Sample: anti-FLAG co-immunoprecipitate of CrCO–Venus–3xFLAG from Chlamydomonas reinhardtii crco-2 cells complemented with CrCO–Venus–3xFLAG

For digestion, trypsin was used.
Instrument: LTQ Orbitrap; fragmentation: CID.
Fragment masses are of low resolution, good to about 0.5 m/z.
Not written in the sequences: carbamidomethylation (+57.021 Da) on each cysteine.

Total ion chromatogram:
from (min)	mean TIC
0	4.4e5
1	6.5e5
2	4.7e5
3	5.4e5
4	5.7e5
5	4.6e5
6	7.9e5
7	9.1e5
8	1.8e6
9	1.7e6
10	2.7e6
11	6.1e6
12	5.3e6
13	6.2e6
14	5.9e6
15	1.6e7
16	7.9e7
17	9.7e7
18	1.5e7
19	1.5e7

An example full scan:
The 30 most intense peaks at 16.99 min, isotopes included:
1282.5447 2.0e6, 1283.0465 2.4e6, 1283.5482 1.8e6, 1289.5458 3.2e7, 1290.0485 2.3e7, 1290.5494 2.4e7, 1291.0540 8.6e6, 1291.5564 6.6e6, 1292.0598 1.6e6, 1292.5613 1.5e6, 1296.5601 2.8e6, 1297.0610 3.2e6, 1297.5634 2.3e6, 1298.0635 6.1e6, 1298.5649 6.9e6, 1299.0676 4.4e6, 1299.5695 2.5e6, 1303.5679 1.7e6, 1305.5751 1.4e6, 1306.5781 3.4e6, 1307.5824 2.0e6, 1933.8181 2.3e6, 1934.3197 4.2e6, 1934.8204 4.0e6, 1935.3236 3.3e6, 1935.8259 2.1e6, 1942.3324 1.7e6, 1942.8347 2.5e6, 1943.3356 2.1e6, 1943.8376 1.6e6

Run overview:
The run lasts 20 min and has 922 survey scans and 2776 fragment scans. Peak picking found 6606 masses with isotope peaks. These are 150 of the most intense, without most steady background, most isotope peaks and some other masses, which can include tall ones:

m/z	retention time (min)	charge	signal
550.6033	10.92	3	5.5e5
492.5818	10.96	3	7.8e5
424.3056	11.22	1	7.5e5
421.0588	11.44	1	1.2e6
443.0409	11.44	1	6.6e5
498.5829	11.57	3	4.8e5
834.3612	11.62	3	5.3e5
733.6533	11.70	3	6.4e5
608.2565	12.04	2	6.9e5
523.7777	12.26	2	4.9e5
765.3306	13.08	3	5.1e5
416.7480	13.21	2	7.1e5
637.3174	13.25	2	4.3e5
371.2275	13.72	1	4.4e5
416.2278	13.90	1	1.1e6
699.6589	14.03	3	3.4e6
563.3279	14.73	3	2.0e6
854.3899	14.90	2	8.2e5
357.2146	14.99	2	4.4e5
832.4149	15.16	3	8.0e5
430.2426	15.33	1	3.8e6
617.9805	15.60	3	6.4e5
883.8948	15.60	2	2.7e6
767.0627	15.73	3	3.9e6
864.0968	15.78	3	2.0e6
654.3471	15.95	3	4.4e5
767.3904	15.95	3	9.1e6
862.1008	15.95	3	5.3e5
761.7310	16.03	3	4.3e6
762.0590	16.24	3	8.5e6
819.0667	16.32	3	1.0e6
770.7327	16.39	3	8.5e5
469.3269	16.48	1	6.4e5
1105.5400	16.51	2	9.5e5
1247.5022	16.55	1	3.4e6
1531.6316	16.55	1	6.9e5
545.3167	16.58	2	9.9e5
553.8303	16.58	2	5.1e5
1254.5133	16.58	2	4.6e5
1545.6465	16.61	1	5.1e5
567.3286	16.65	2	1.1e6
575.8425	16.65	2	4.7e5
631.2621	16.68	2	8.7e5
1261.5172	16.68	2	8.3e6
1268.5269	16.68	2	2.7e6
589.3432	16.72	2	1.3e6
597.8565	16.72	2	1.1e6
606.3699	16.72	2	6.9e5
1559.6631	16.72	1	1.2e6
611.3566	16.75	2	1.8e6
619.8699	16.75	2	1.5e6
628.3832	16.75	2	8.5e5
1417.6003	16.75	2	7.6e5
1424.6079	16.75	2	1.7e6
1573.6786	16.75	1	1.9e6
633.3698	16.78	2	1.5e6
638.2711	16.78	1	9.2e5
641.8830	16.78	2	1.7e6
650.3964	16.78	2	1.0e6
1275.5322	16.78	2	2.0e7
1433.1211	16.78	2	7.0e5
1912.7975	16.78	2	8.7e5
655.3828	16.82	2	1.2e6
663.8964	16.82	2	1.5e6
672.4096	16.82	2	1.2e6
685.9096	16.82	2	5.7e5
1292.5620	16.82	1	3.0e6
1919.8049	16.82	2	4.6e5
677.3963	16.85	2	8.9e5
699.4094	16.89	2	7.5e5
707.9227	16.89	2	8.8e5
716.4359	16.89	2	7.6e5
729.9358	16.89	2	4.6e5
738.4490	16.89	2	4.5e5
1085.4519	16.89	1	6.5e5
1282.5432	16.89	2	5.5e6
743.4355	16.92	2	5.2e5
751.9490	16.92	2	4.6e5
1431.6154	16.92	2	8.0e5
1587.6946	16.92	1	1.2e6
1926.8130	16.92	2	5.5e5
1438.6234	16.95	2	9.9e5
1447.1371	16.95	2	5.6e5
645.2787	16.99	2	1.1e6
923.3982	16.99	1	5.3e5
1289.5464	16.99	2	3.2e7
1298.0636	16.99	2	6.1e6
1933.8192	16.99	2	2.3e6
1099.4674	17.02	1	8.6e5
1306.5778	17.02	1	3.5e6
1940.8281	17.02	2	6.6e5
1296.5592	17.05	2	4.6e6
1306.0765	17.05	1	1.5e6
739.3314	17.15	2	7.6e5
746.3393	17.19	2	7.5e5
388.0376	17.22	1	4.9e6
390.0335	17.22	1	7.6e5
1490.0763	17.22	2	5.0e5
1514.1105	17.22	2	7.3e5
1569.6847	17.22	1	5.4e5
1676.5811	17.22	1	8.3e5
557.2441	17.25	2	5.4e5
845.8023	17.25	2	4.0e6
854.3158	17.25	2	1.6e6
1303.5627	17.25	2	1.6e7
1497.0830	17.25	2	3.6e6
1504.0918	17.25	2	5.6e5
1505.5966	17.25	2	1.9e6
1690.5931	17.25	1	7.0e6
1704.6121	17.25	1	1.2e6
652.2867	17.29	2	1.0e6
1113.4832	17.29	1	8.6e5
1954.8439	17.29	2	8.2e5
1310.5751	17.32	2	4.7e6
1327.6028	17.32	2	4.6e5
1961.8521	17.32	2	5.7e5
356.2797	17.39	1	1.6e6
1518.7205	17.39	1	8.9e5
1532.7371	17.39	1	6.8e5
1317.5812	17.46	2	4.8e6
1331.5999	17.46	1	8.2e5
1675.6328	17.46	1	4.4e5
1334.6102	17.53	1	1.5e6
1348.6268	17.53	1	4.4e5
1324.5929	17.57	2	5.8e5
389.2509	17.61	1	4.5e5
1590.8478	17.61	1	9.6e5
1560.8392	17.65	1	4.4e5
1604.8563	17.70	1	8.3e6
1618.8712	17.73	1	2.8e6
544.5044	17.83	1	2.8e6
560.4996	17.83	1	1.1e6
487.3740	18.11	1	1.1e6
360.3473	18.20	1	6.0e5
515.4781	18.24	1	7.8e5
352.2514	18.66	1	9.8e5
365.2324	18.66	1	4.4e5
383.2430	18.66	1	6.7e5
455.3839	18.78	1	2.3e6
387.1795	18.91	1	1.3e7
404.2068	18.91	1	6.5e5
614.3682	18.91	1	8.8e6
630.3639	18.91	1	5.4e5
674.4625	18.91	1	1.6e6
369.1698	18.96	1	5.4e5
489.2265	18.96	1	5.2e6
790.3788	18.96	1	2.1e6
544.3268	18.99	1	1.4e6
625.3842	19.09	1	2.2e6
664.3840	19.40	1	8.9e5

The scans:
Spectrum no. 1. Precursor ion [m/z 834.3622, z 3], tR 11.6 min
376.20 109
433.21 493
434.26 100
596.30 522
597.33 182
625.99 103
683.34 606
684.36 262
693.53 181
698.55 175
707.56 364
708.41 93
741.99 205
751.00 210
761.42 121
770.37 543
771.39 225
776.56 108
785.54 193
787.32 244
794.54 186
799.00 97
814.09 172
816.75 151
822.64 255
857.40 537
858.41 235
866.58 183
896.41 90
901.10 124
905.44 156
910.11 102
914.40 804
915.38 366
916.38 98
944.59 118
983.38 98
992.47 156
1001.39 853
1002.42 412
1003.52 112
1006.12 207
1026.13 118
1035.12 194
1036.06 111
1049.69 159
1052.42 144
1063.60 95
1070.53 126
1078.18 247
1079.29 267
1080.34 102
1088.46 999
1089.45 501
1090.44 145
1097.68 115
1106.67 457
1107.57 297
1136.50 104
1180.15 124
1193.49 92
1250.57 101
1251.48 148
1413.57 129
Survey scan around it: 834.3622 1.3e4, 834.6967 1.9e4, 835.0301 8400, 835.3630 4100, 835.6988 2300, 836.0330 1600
Annotation:
* 376.20 = y4
* 433.21 = y5 +G
* 596.30 = y6 +Y
* 683.34 = y7 +S
* 770.37 = y8 +S
* 857.40 = y9 +S
* 914.40 = y10 +G
* 1001.39 = y11 +S
* 1088.46 = y12 +S
* 1251.48 = y13 +Y
* 799.00 = y18^2
* 1006.12 = y23^2
* 1049.69 = y24^2 +S
* 1078.18 = y25^2 +G
* 1106.67 = y26^2 +G
* 1180.15 = y27^2 +F
* 787.32 = y27^3
* 761.42 = b9
* 905.44 = b11 +GS
* 992.47 = b12 +S
* 1136.50 = b14 +SG
* 1193.49 = b15 +G
* 1250.57 = b16 +G
* 625.99 = b16^2
* 1413.57 = b17 +Y
* 707.56 = b17^2
* 751.00 = b18^2 +S
* 794.54 = b19^2 +S
* 866.58 = b21^2 +GS
* 910.11 = b22^2 +S
* 1035.12 = b24^2 +SY
* 1063.60 = b25^2 +G
* 896.41 = y10-18
* 983.38 = y11-18
* 698.55 = b17-18^2
* 741.99 = b18-18^2
* 785.54 = b19-18^2
* 814.09 = b20-18^2
* 901.10 = b22-18^2
* 944.59 = b23-18^2
* 1026.13 = b24-18^2
* 434.26 = y5+i
* 684.36 = y7+i
* 771.39 = y8+i
* 858.41 = y9+i
* 915.38 = y10+i
* 1002.42 = y11+i
* 1089.45 = y12+i
Call: AAFGGSGGRGSSSGGGYSSGSSSYGSGGR - 99%
Protein: Keratin, type II cytoskeletal 2 epidermal (KRT2, P35908, Homo sapiens) (or a close relative), a common contaminant

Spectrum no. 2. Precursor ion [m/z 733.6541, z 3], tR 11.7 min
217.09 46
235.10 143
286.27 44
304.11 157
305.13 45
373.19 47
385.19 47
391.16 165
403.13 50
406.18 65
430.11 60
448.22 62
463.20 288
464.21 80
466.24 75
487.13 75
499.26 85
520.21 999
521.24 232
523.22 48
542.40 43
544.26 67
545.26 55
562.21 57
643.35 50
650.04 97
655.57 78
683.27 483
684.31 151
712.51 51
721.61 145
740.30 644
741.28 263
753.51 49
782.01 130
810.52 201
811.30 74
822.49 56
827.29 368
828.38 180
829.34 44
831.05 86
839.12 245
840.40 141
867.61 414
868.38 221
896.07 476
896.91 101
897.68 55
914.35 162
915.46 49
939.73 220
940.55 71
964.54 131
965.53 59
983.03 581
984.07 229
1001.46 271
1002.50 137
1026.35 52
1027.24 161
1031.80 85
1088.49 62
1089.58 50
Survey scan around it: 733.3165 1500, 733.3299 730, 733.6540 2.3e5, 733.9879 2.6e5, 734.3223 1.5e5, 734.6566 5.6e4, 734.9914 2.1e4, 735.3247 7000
Annotation:
* 406.18 = y4
* 463.20 = y5 +G
* 520.21 = y6 +G
* 683.27 = y7 +Y
* 740.30 = y8 +G
* 827.29 = y9 +S
* 914.35 = y10 +S
* 1001.46 = y11 +S
* 1088.49 = y12 +S
* 753.51 = y16^2
* 782.01 = y17^2 +G
* 810.52 = y18^2 +G
* 839.12 = y19^2 +G
* 867.61 = y20^2 +G
* 896.07 = y21^2 +G
* 939.73 = y22^2 +S
* 983.03 = y23^2 +S
* 1026.35 = y24^2 +S
* 235.10 = b2 +FS
* 466.24 = b5 +SSG
* 523.22 = b6 +G
* 643.35 = b15^2
* 840.40 = b19^2
* 217.09 = b2-18
* 304.11 = b3-18
* 391.16 = b4-18
* 448.22 = b5-18
* 562.21 = b7-18
* 464.21 = y5+i
* 521.24 = y6+i
* 684.31 = y7+i
* 741.28 = y8+i
* 828.38 = y9+i
* 915.46 = y10+i
* 1002.50 = y11+i
* 1089.58 = y12+i
Call: FSSSGGGGGGGRFSSSSGYGGGSSR - 99%
Protein: Keratin, type I cytoskeletal 9 (KRT9, P35527, Homo sapiens) (or a close relative), a common contaminant

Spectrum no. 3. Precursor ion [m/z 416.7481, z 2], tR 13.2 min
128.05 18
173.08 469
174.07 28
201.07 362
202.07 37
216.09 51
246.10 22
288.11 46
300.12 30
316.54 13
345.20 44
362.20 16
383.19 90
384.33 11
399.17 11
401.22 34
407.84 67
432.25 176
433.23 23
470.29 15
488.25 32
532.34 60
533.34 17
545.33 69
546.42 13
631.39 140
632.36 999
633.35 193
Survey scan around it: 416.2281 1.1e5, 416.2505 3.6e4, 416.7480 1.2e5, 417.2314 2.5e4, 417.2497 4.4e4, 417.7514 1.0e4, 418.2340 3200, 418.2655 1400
Annotation:
* 246.10 = y2 +AR
* 345.20 = y3 +V
* 432.25 = y4 +S
* 545.33 = y5 +I
* 632.36 = y6 +S
* 201.07 = b2 +SI
* 288.11 = b3 +S
* 401.22 = b4 +I
* 488.25 = b5 +S
* 383.19 = b4-18
* 470.29 = b5-18
* 173.08 = a2
* 407.84 = precursor-18^2
* 384.33 = b4-18+i
* 433.23 = y4+i
* 546.42 = y5+i
* 633.35 = y6+i
Call: SISISVAR - 99%
Protein: Keratin, type II cytoskeletal 1 (KRT1, P04264, Homo sapiens) (or a close relative), a common contaminant

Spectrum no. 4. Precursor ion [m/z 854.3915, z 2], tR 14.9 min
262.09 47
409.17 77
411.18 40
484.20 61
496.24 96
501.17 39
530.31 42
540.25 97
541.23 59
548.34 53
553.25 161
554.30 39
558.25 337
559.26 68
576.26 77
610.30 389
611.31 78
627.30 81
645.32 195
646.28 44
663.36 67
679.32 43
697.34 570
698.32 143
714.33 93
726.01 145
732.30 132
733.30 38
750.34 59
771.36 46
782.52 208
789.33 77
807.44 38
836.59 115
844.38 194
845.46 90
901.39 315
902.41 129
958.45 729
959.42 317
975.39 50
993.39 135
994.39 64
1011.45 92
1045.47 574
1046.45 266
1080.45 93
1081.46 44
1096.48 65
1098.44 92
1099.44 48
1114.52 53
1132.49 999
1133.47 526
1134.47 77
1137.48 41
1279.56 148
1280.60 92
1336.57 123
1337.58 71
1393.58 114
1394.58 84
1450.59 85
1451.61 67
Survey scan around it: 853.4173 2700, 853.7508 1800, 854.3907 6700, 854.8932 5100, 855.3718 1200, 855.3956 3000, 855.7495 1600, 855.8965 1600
Annotation:
* 262.09 = y2 +SR
* 409.17 = y3 +F
* 496.24 = y4 +S
* 553.25 = y5 +G
* 610.30 = y6 +G
* 697.34 = y7 +S
* 844.38 = y8 +F
* 901.39 = y9 +G
* 958.45 = y10 +G
* 1045.47 = y11 +S
* 1132.49 = y12 +S
* 1279.56 = y13 +F
* 1336.57 = y14 +G
* 1393.58 = y15 +G
* 1450.59 = y16 +G
* 726.01 = y16^2
* 782.52 = y17^2 +L
* 576.26 = b7
* 663.36 = b8 +S
* 750.34 = b9 +S
* 807.44 = b10 +G
* 1011.45 = b12 +GF
* 1098.44 = b13 +S
* 679.32 = y7-18
* 1114.52 = y12-18
* 411.18 = b6-18
* 558.25 = b7-18
* 645.32 = b8-18
* 732.30 = b9-18
* 789.33 = b10-18
* 993.39 = b12-18
* 1080.45 = b13-18
* 1137.48 = b14-18
* 548.34 = a7
* 554.30 = y5+i
* 611.31 = y6+i
* 698.32 = y7+i
* 733.30 = b9-18+i
* 902.41 = y9+i
* 959.42 = y10+i
* 994.39 = b12-18+i
* 1046.45 = y11+i
* 1099.44 = b13+i
* 1133.47 = y12+i
* 1280.60 = y13+i
* 1337.58 = y14+i
* 1394.58 = y15+i
* 1451.61 = y16+i
Call: GSLGGGFSSGGFSGGSFSR - 99%
Protein: Keratin, type I cytoskeletal 10 (KRT10, P13645, Homo sapiens) (or a close relative), a common contaminant

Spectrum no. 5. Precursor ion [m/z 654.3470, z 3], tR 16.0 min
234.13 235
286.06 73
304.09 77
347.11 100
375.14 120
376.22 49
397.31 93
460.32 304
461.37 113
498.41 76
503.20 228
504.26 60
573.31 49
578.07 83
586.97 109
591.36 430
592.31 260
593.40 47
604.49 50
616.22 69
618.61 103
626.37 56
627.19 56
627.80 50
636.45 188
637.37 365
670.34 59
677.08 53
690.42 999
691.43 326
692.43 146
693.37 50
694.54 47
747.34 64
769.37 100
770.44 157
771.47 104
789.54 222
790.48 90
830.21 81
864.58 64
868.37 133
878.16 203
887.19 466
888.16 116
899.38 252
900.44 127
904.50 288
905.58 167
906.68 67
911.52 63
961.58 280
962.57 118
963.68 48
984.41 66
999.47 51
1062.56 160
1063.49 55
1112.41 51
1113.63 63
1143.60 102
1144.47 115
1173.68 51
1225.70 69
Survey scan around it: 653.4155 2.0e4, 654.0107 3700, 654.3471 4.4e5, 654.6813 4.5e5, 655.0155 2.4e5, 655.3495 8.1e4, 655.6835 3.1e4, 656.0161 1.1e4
Annotation:
* 234.13 = y2 +SK
* 460.32 = y4 +LL
* 591.36 = y5 +M
* 690.42 = y6 +V
* 789.54 = y7 +V
* 904.50 = y8 +D
* 961.58 = y9 +G
* 1062.56 = y10 +T
* 887.19 = y17^2
* 304.09 = b3 +STD
* 375.14 = b4 +A
* 503.20 = b5 +K
* 770.44 = b8 +PGL
* 899.38 = b9 +E
* 586.97 = b12^2 +TGD
* 636.45 = b13^2 +V
* 864.58 = b17^2
* 573.31 = y5-18
* 1173.68 = y11-18
* 878.16 = y17-18^2
* 286.06 = b3-18
* 347.11 = a4 or y3
* 461.37 = y4+i
* 504.26 = b5+i
* 691.43 = y6+i
* 790.48 = y7+i
* 900.44 = b9+i
* 905.58 = y8+i
* 962.57 = y9+i
* 1063.49 = y10+i
Call: STDAKPGLETGDVVMLLSK - 99%
Protein: Sfi1 spindle body domain-containing protein (CHLRE_04g215800v5, A0A2K3DTQ9)

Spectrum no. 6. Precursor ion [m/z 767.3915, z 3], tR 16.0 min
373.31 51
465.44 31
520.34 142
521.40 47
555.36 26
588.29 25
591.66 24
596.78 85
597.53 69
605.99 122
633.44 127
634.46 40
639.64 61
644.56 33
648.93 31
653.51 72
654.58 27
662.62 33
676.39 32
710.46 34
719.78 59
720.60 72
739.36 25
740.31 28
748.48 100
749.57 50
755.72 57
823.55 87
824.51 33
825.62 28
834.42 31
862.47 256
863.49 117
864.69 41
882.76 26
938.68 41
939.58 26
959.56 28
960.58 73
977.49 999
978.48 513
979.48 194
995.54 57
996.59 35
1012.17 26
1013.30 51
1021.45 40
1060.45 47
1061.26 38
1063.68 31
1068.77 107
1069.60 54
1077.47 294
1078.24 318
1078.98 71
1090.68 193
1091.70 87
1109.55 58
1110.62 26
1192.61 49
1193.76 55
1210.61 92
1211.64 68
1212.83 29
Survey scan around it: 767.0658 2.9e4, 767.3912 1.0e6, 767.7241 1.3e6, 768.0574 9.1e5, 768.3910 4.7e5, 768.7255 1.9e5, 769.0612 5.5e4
Annotation:
* 373.31 = y3 +LIK
* 520.34 = y4 +M[Oxidation]
* 633.44 = y5 +I
* 748.48 = y6 +D
* 862.47 = y7 +N
* 977.49 = y8 +D
* 1090.68 = y9 +L
* 739.36 = y13^2
* 465.44 = b4
* 676.39 = b6 +PN
* 823.55 = b7 +F
* 995.54 = b9 +N[Deamidated]G
* 1109.55 = b10 +N
* 555.36 = b10^2
* 1210.61 = b11 +T
* 605.99 = b11^2
* 834.42 = b15^2
* 1077.47 = b19^2
* 959.56 = y8-18
* 1192.61 = b11-18
* 1068.77 = b19-18^2
* 596.78 = b11-18^2 or y10^2
* 521.40 = y4+i
* 634.46 = y5+i
* 749.57 = y6+i
* 824.51 = b7+i
* 863.49 = y7+i
* 978.48 = y8+i
* 996.59 = b9+i
* 1091.70 = y9+i
* 1110.62 = b10+i
* 1211.64 = b11+i
Call: IITHPNFN[Deamidated]GNTLDNDIM[Oxidation]LIK - 95%
Protein: Trypsin (P00761, Sus scrofa), a common contaminant

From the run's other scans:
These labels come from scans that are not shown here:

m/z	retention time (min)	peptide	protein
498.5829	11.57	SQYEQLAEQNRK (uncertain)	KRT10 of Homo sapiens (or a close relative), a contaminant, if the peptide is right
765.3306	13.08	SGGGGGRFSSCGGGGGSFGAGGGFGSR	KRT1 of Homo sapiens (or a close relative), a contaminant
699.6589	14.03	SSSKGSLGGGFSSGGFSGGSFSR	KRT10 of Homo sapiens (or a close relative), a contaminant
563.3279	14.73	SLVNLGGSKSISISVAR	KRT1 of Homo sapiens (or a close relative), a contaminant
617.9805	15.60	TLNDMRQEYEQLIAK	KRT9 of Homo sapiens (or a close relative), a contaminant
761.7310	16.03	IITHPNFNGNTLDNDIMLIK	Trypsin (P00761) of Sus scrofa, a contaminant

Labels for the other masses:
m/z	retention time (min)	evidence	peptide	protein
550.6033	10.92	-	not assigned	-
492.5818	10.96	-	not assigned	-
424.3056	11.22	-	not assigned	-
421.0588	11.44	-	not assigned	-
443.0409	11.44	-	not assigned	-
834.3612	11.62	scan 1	AAFGGSGGRGSSSGGGYSSGSSSYGSGGR	KRT2 of Homo sapiens (or a close relative), a contaminant
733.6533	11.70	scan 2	FSSSGGGGGGGRFSSSSGYGGGSSR	KRT9 of Homo sapiens (or a close relative), a contaminant
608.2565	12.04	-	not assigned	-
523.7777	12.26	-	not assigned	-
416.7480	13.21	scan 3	SISISVAR	KRT1 of Homo sapiens (or a close relative), a contaminant
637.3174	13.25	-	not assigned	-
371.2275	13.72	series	likely a PEG-type polymer or detergent, one of a series with steps of C2H4O	-
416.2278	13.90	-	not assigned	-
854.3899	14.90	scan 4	GSLGGGFSSGGFSGGSFSR	KRT10 of Homo sapiens (or a close relative), a contaminant
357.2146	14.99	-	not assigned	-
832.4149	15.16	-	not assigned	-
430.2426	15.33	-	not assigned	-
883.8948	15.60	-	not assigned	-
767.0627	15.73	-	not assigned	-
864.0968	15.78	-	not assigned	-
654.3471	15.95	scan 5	STDAKPGLETGDVVMLLSK	Sfi1 spindle body domain-containing protein (A0A2K3DTQ9)
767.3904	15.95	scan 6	IITHPNFN[Deamidated]GNTLDNDIM[Oxidation]LIK	Trypsin (P00761) of Sus scrofa, a contaminant
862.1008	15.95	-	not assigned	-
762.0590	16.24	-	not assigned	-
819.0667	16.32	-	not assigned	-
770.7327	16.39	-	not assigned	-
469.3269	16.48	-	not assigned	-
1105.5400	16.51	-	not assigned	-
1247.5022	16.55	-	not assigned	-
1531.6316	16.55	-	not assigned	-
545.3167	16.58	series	likely a PEG-type polymer or detergent, one of a series with steps of C2H4O	-
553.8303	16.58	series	likely a PEG-type polymer or detergent, one of a series with steps of C2H4O	-
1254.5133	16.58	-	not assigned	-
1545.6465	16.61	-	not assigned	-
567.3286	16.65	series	likely a PEG-type polymer or detergent, one of a series with steps of C2H4O	-
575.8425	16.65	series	likely a PEG-type polymer or detergent, one of a series with steps of C2H4O	-
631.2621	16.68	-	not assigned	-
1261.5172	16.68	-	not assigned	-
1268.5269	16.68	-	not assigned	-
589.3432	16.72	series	likely a PEG-type polymer or detergent, one of a series with steps of C2H4O	-
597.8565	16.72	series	likely a PEG-type polymer or detergent, one of a series with steps of C2H4O	-
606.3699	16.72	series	likely a PEG-type polymer or detergent, one of a series with steps of C2H4O	-
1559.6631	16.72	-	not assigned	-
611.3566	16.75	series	likely a PEG-type polymer or detergent, one of a series with steps of C2H4O	-
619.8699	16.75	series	likely a PEG-type polymer or detergent, one of a series with steps of C2H4O	-
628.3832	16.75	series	likely a PEG-type polymer or detergent, one of a series with steps of C2H4O	-
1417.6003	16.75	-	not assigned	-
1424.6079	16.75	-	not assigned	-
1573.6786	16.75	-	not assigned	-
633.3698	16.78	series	likely a PEG-type polymer or detergent, one of a series with steps of C2H4O	-
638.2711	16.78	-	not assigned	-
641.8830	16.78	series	likely a PEG-type polymer or detergent, one of a series with steps of C2H4O	-
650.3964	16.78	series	likely a PEG-type polymer or detergent, one of a series with steps of C2H4O	-
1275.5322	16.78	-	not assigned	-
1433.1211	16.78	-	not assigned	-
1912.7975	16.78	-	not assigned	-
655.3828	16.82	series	likely a PEG-type polymer or detergent, one of a series with steps of C2H4O	-
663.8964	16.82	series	likely a PEG-type polymer or detergent, one of a series with steps of C2H4O	-
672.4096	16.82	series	likely a PEG-type polymer or detergent, one of a series with steps of C2H4O	-
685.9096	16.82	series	likely a PEG-type polymer or detergent, one of a series with steps of C2H4O	-
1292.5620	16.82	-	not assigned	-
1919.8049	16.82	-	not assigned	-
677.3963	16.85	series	likely a PEG-type polymer or detergent, one of a series with steps of C2H4O	-
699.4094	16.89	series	likely a PEG-type polymer or detergent, one of a series with steps of C2H4O	-
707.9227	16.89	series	likely a PEG-type polymer or detergent, one of a series with steps of C2H4O	-
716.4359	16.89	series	likely a PEG-type polymer or detergent, one of a series with steps of C2H4O	-
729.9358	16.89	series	likely a PEG-type polymer or detergent, one of a series with steps of C2H4O	-
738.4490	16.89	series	likely a PEG-type polymer or detergent, one of a series with steps of C2H4O	-
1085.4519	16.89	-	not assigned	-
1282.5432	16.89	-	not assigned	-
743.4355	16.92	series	likely a PEG-type polymer or detergent, one of a series with steps of C2H4O	-
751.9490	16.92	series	likely a PEG-type polymer or detergent, one of a series with steps of C2H4O	-
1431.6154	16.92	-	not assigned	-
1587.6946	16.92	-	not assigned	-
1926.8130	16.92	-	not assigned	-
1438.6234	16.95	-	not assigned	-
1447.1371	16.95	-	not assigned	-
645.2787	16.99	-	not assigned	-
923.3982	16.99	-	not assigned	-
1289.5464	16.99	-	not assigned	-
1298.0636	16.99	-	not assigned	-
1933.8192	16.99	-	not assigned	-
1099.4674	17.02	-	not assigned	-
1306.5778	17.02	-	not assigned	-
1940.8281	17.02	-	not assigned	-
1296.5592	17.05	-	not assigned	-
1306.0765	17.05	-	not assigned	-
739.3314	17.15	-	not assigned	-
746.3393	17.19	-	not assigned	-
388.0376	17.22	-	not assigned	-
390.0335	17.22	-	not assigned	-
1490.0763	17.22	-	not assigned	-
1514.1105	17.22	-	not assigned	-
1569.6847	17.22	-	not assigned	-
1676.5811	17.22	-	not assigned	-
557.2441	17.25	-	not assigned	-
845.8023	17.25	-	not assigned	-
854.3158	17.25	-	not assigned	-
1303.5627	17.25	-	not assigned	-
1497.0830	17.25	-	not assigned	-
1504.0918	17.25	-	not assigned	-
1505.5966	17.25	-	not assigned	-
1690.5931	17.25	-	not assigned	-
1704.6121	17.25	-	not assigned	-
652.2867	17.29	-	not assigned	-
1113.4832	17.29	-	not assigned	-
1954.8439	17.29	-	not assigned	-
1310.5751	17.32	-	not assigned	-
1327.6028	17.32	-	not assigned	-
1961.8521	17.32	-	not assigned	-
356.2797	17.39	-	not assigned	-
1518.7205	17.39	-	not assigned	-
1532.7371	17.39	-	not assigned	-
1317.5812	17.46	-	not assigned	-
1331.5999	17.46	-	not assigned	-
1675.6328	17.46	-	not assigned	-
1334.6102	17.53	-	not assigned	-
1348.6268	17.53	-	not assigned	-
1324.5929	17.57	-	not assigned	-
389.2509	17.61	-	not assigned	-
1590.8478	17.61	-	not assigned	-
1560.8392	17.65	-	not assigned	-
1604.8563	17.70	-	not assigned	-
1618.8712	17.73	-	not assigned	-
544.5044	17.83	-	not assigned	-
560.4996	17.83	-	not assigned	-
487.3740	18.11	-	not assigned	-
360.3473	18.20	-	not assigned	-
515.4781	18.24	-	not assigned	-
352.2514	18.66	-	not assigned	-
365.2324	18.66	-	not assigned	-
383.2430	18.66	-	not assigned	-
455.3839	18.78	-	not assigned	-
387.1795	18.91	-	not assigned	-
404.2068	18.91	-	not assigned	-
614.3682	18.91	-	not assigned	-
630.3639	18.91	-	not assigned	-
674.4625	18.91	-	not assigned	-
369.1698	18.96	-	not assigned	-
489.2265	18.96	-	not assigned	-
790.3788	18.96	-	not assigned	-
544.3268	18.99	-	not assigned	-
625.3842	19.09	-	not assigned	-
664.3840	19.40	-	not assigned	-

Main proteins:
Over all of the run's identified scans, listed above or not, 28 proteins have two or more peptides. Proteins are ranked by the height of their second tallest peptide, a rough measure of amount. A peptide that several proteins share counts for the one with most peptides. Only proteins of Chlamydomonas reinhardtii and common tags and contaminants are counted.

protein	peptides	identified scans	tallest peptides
Trypsin (P00761, Sus scrofa), a common contaminant	11	43	1.9e7 9.1e6 5.7e6
Keratin, type I cytoskeletal 10 (KRT10, P13645, Homo sapiens), a common contaminant	28	35	3.4e6 8.2e5 4.8e5
Keratin, type II cytoskeletal 1 (KRT1, P04264, Homo sapiens), a common contaminant	47	64	2.0e6 7.1e5 5.3e5
Keratin, type I cytoskeletal 9 (KRT9, P35527, Homo sapiens), a common contaminant	35	51	6.4e5 6.4e5 5.6e5
Sfi1 spindle body domain-containing protein (CHLRE_04g215800v5, A0A2K3DTQ9)	58	69	4.4e5 3.6e5 3.2e5
Keratin, type II cytoskeletal 2 epidermal (KRT2, P35908, Homo sapiens), a common contaminant	41	46	5.3e5 3.1e5 3.0e5
Keratin, type II cytoskeletal 5 (KRT5, P13647, Homo sapiens), a common contaminant	14	15	1.4e5 1.2e5 7.1e4
CONSTANS-like protein (CO, A8J936)	4	4	7.3e4 6.8e4 3.3e4
Keratin, type I cytoskeletal 14 (KRT14, P02533, Homo sapiens), a common contaminant	9	11	6.1e4 5.2e4 3.0e4
Ubiquitin-ribosomal protein eL40z fusion protein (UBI1, P0CH11)	9	14	4.6e5 5.1e4 3.1e4
Albumin (ALB, P02768, Homo sapiens), a common contaminant	12	12	2.2e5 3.4e4 2.8e4
Keratin, type II cytoskeletal 6A (KRT6A, P02538, Homo sapiens), a common contaminant	7	7	3.2e4 2.9e4 2.7e4
methionine synthase (CHLRE_06g250902v5, A0A2K3DLZ7)	2	2	2.8e4 2.6e4
Uncharacterized protein (CHLRE_03g179300v5, A0A2K3DXM4)	7	7	2.8e4 2.5e4 1.4e4
SAP domain-containing protein (CHLRE_15g635650v5, A0A0M5MUP5)	5	5	2.5e4 2.3e4 1.9e4
Eukaryotic translation initiation factor 5B (CHLRE_02g078100v5, A0A2K3E0D8)	2	2	3.6e4 2.3e4
Uncharacterized protein (CHLRE_08g385150v5, A0A2K3DIC0)	14	14	4.4e4 1.9e4 1.6e4
Green fluorescent protein (GFP, P42212, Aequorea victoria)	2	3	4.8e4 1.8e4
Albumin (ALB, P02769, Bos taurus), a common contaminant	2	2	1.8e4 1.7e4
Dermcidin (DCD, P81605, Homo sapiens), a common contaminant	2	2	5.0e4 1.7e4
Hornerin (HRNR, Q86YZ3, Homo sapiens), a common contaminant	12	13	2.0e4 1.6e4 1.3e4
DNA-directed RNA polymerase subunit beta'' (rpoC2, A0A218N8D9)	2	2	1.9e4 1.4e4
Uncharacterized 341.7 kDa protein in psbD-psbC intergenic region (Q32065)	3	3	3.4e4 1.2e4 1.2e4
Keratin, type I cytoskeletal 16 (KRT16, P08779, Homo sapiens), a common contaminant	3	3	2.6e4 1.0e4 8800
Pan3 C-terminal knob domain-containing protein (CHLRE_10g465850v5, A0A2K3DC93)	2	2	3.5e4 1.0e4
Uncharacterized protein (CHLRE_17g703750v5, A0A2K3CP38)	4	5	2.5e4 9500 7500
BP28 C-terminal domain-containing protein (CHLRE_12g548000v5, A0A2K3D6D3)	3	3	2.4e4 8900 6800
Uncharacterized protein (CHLRE_05g244050v5, A0A2K3DS99)	2	2	3.4e4 2500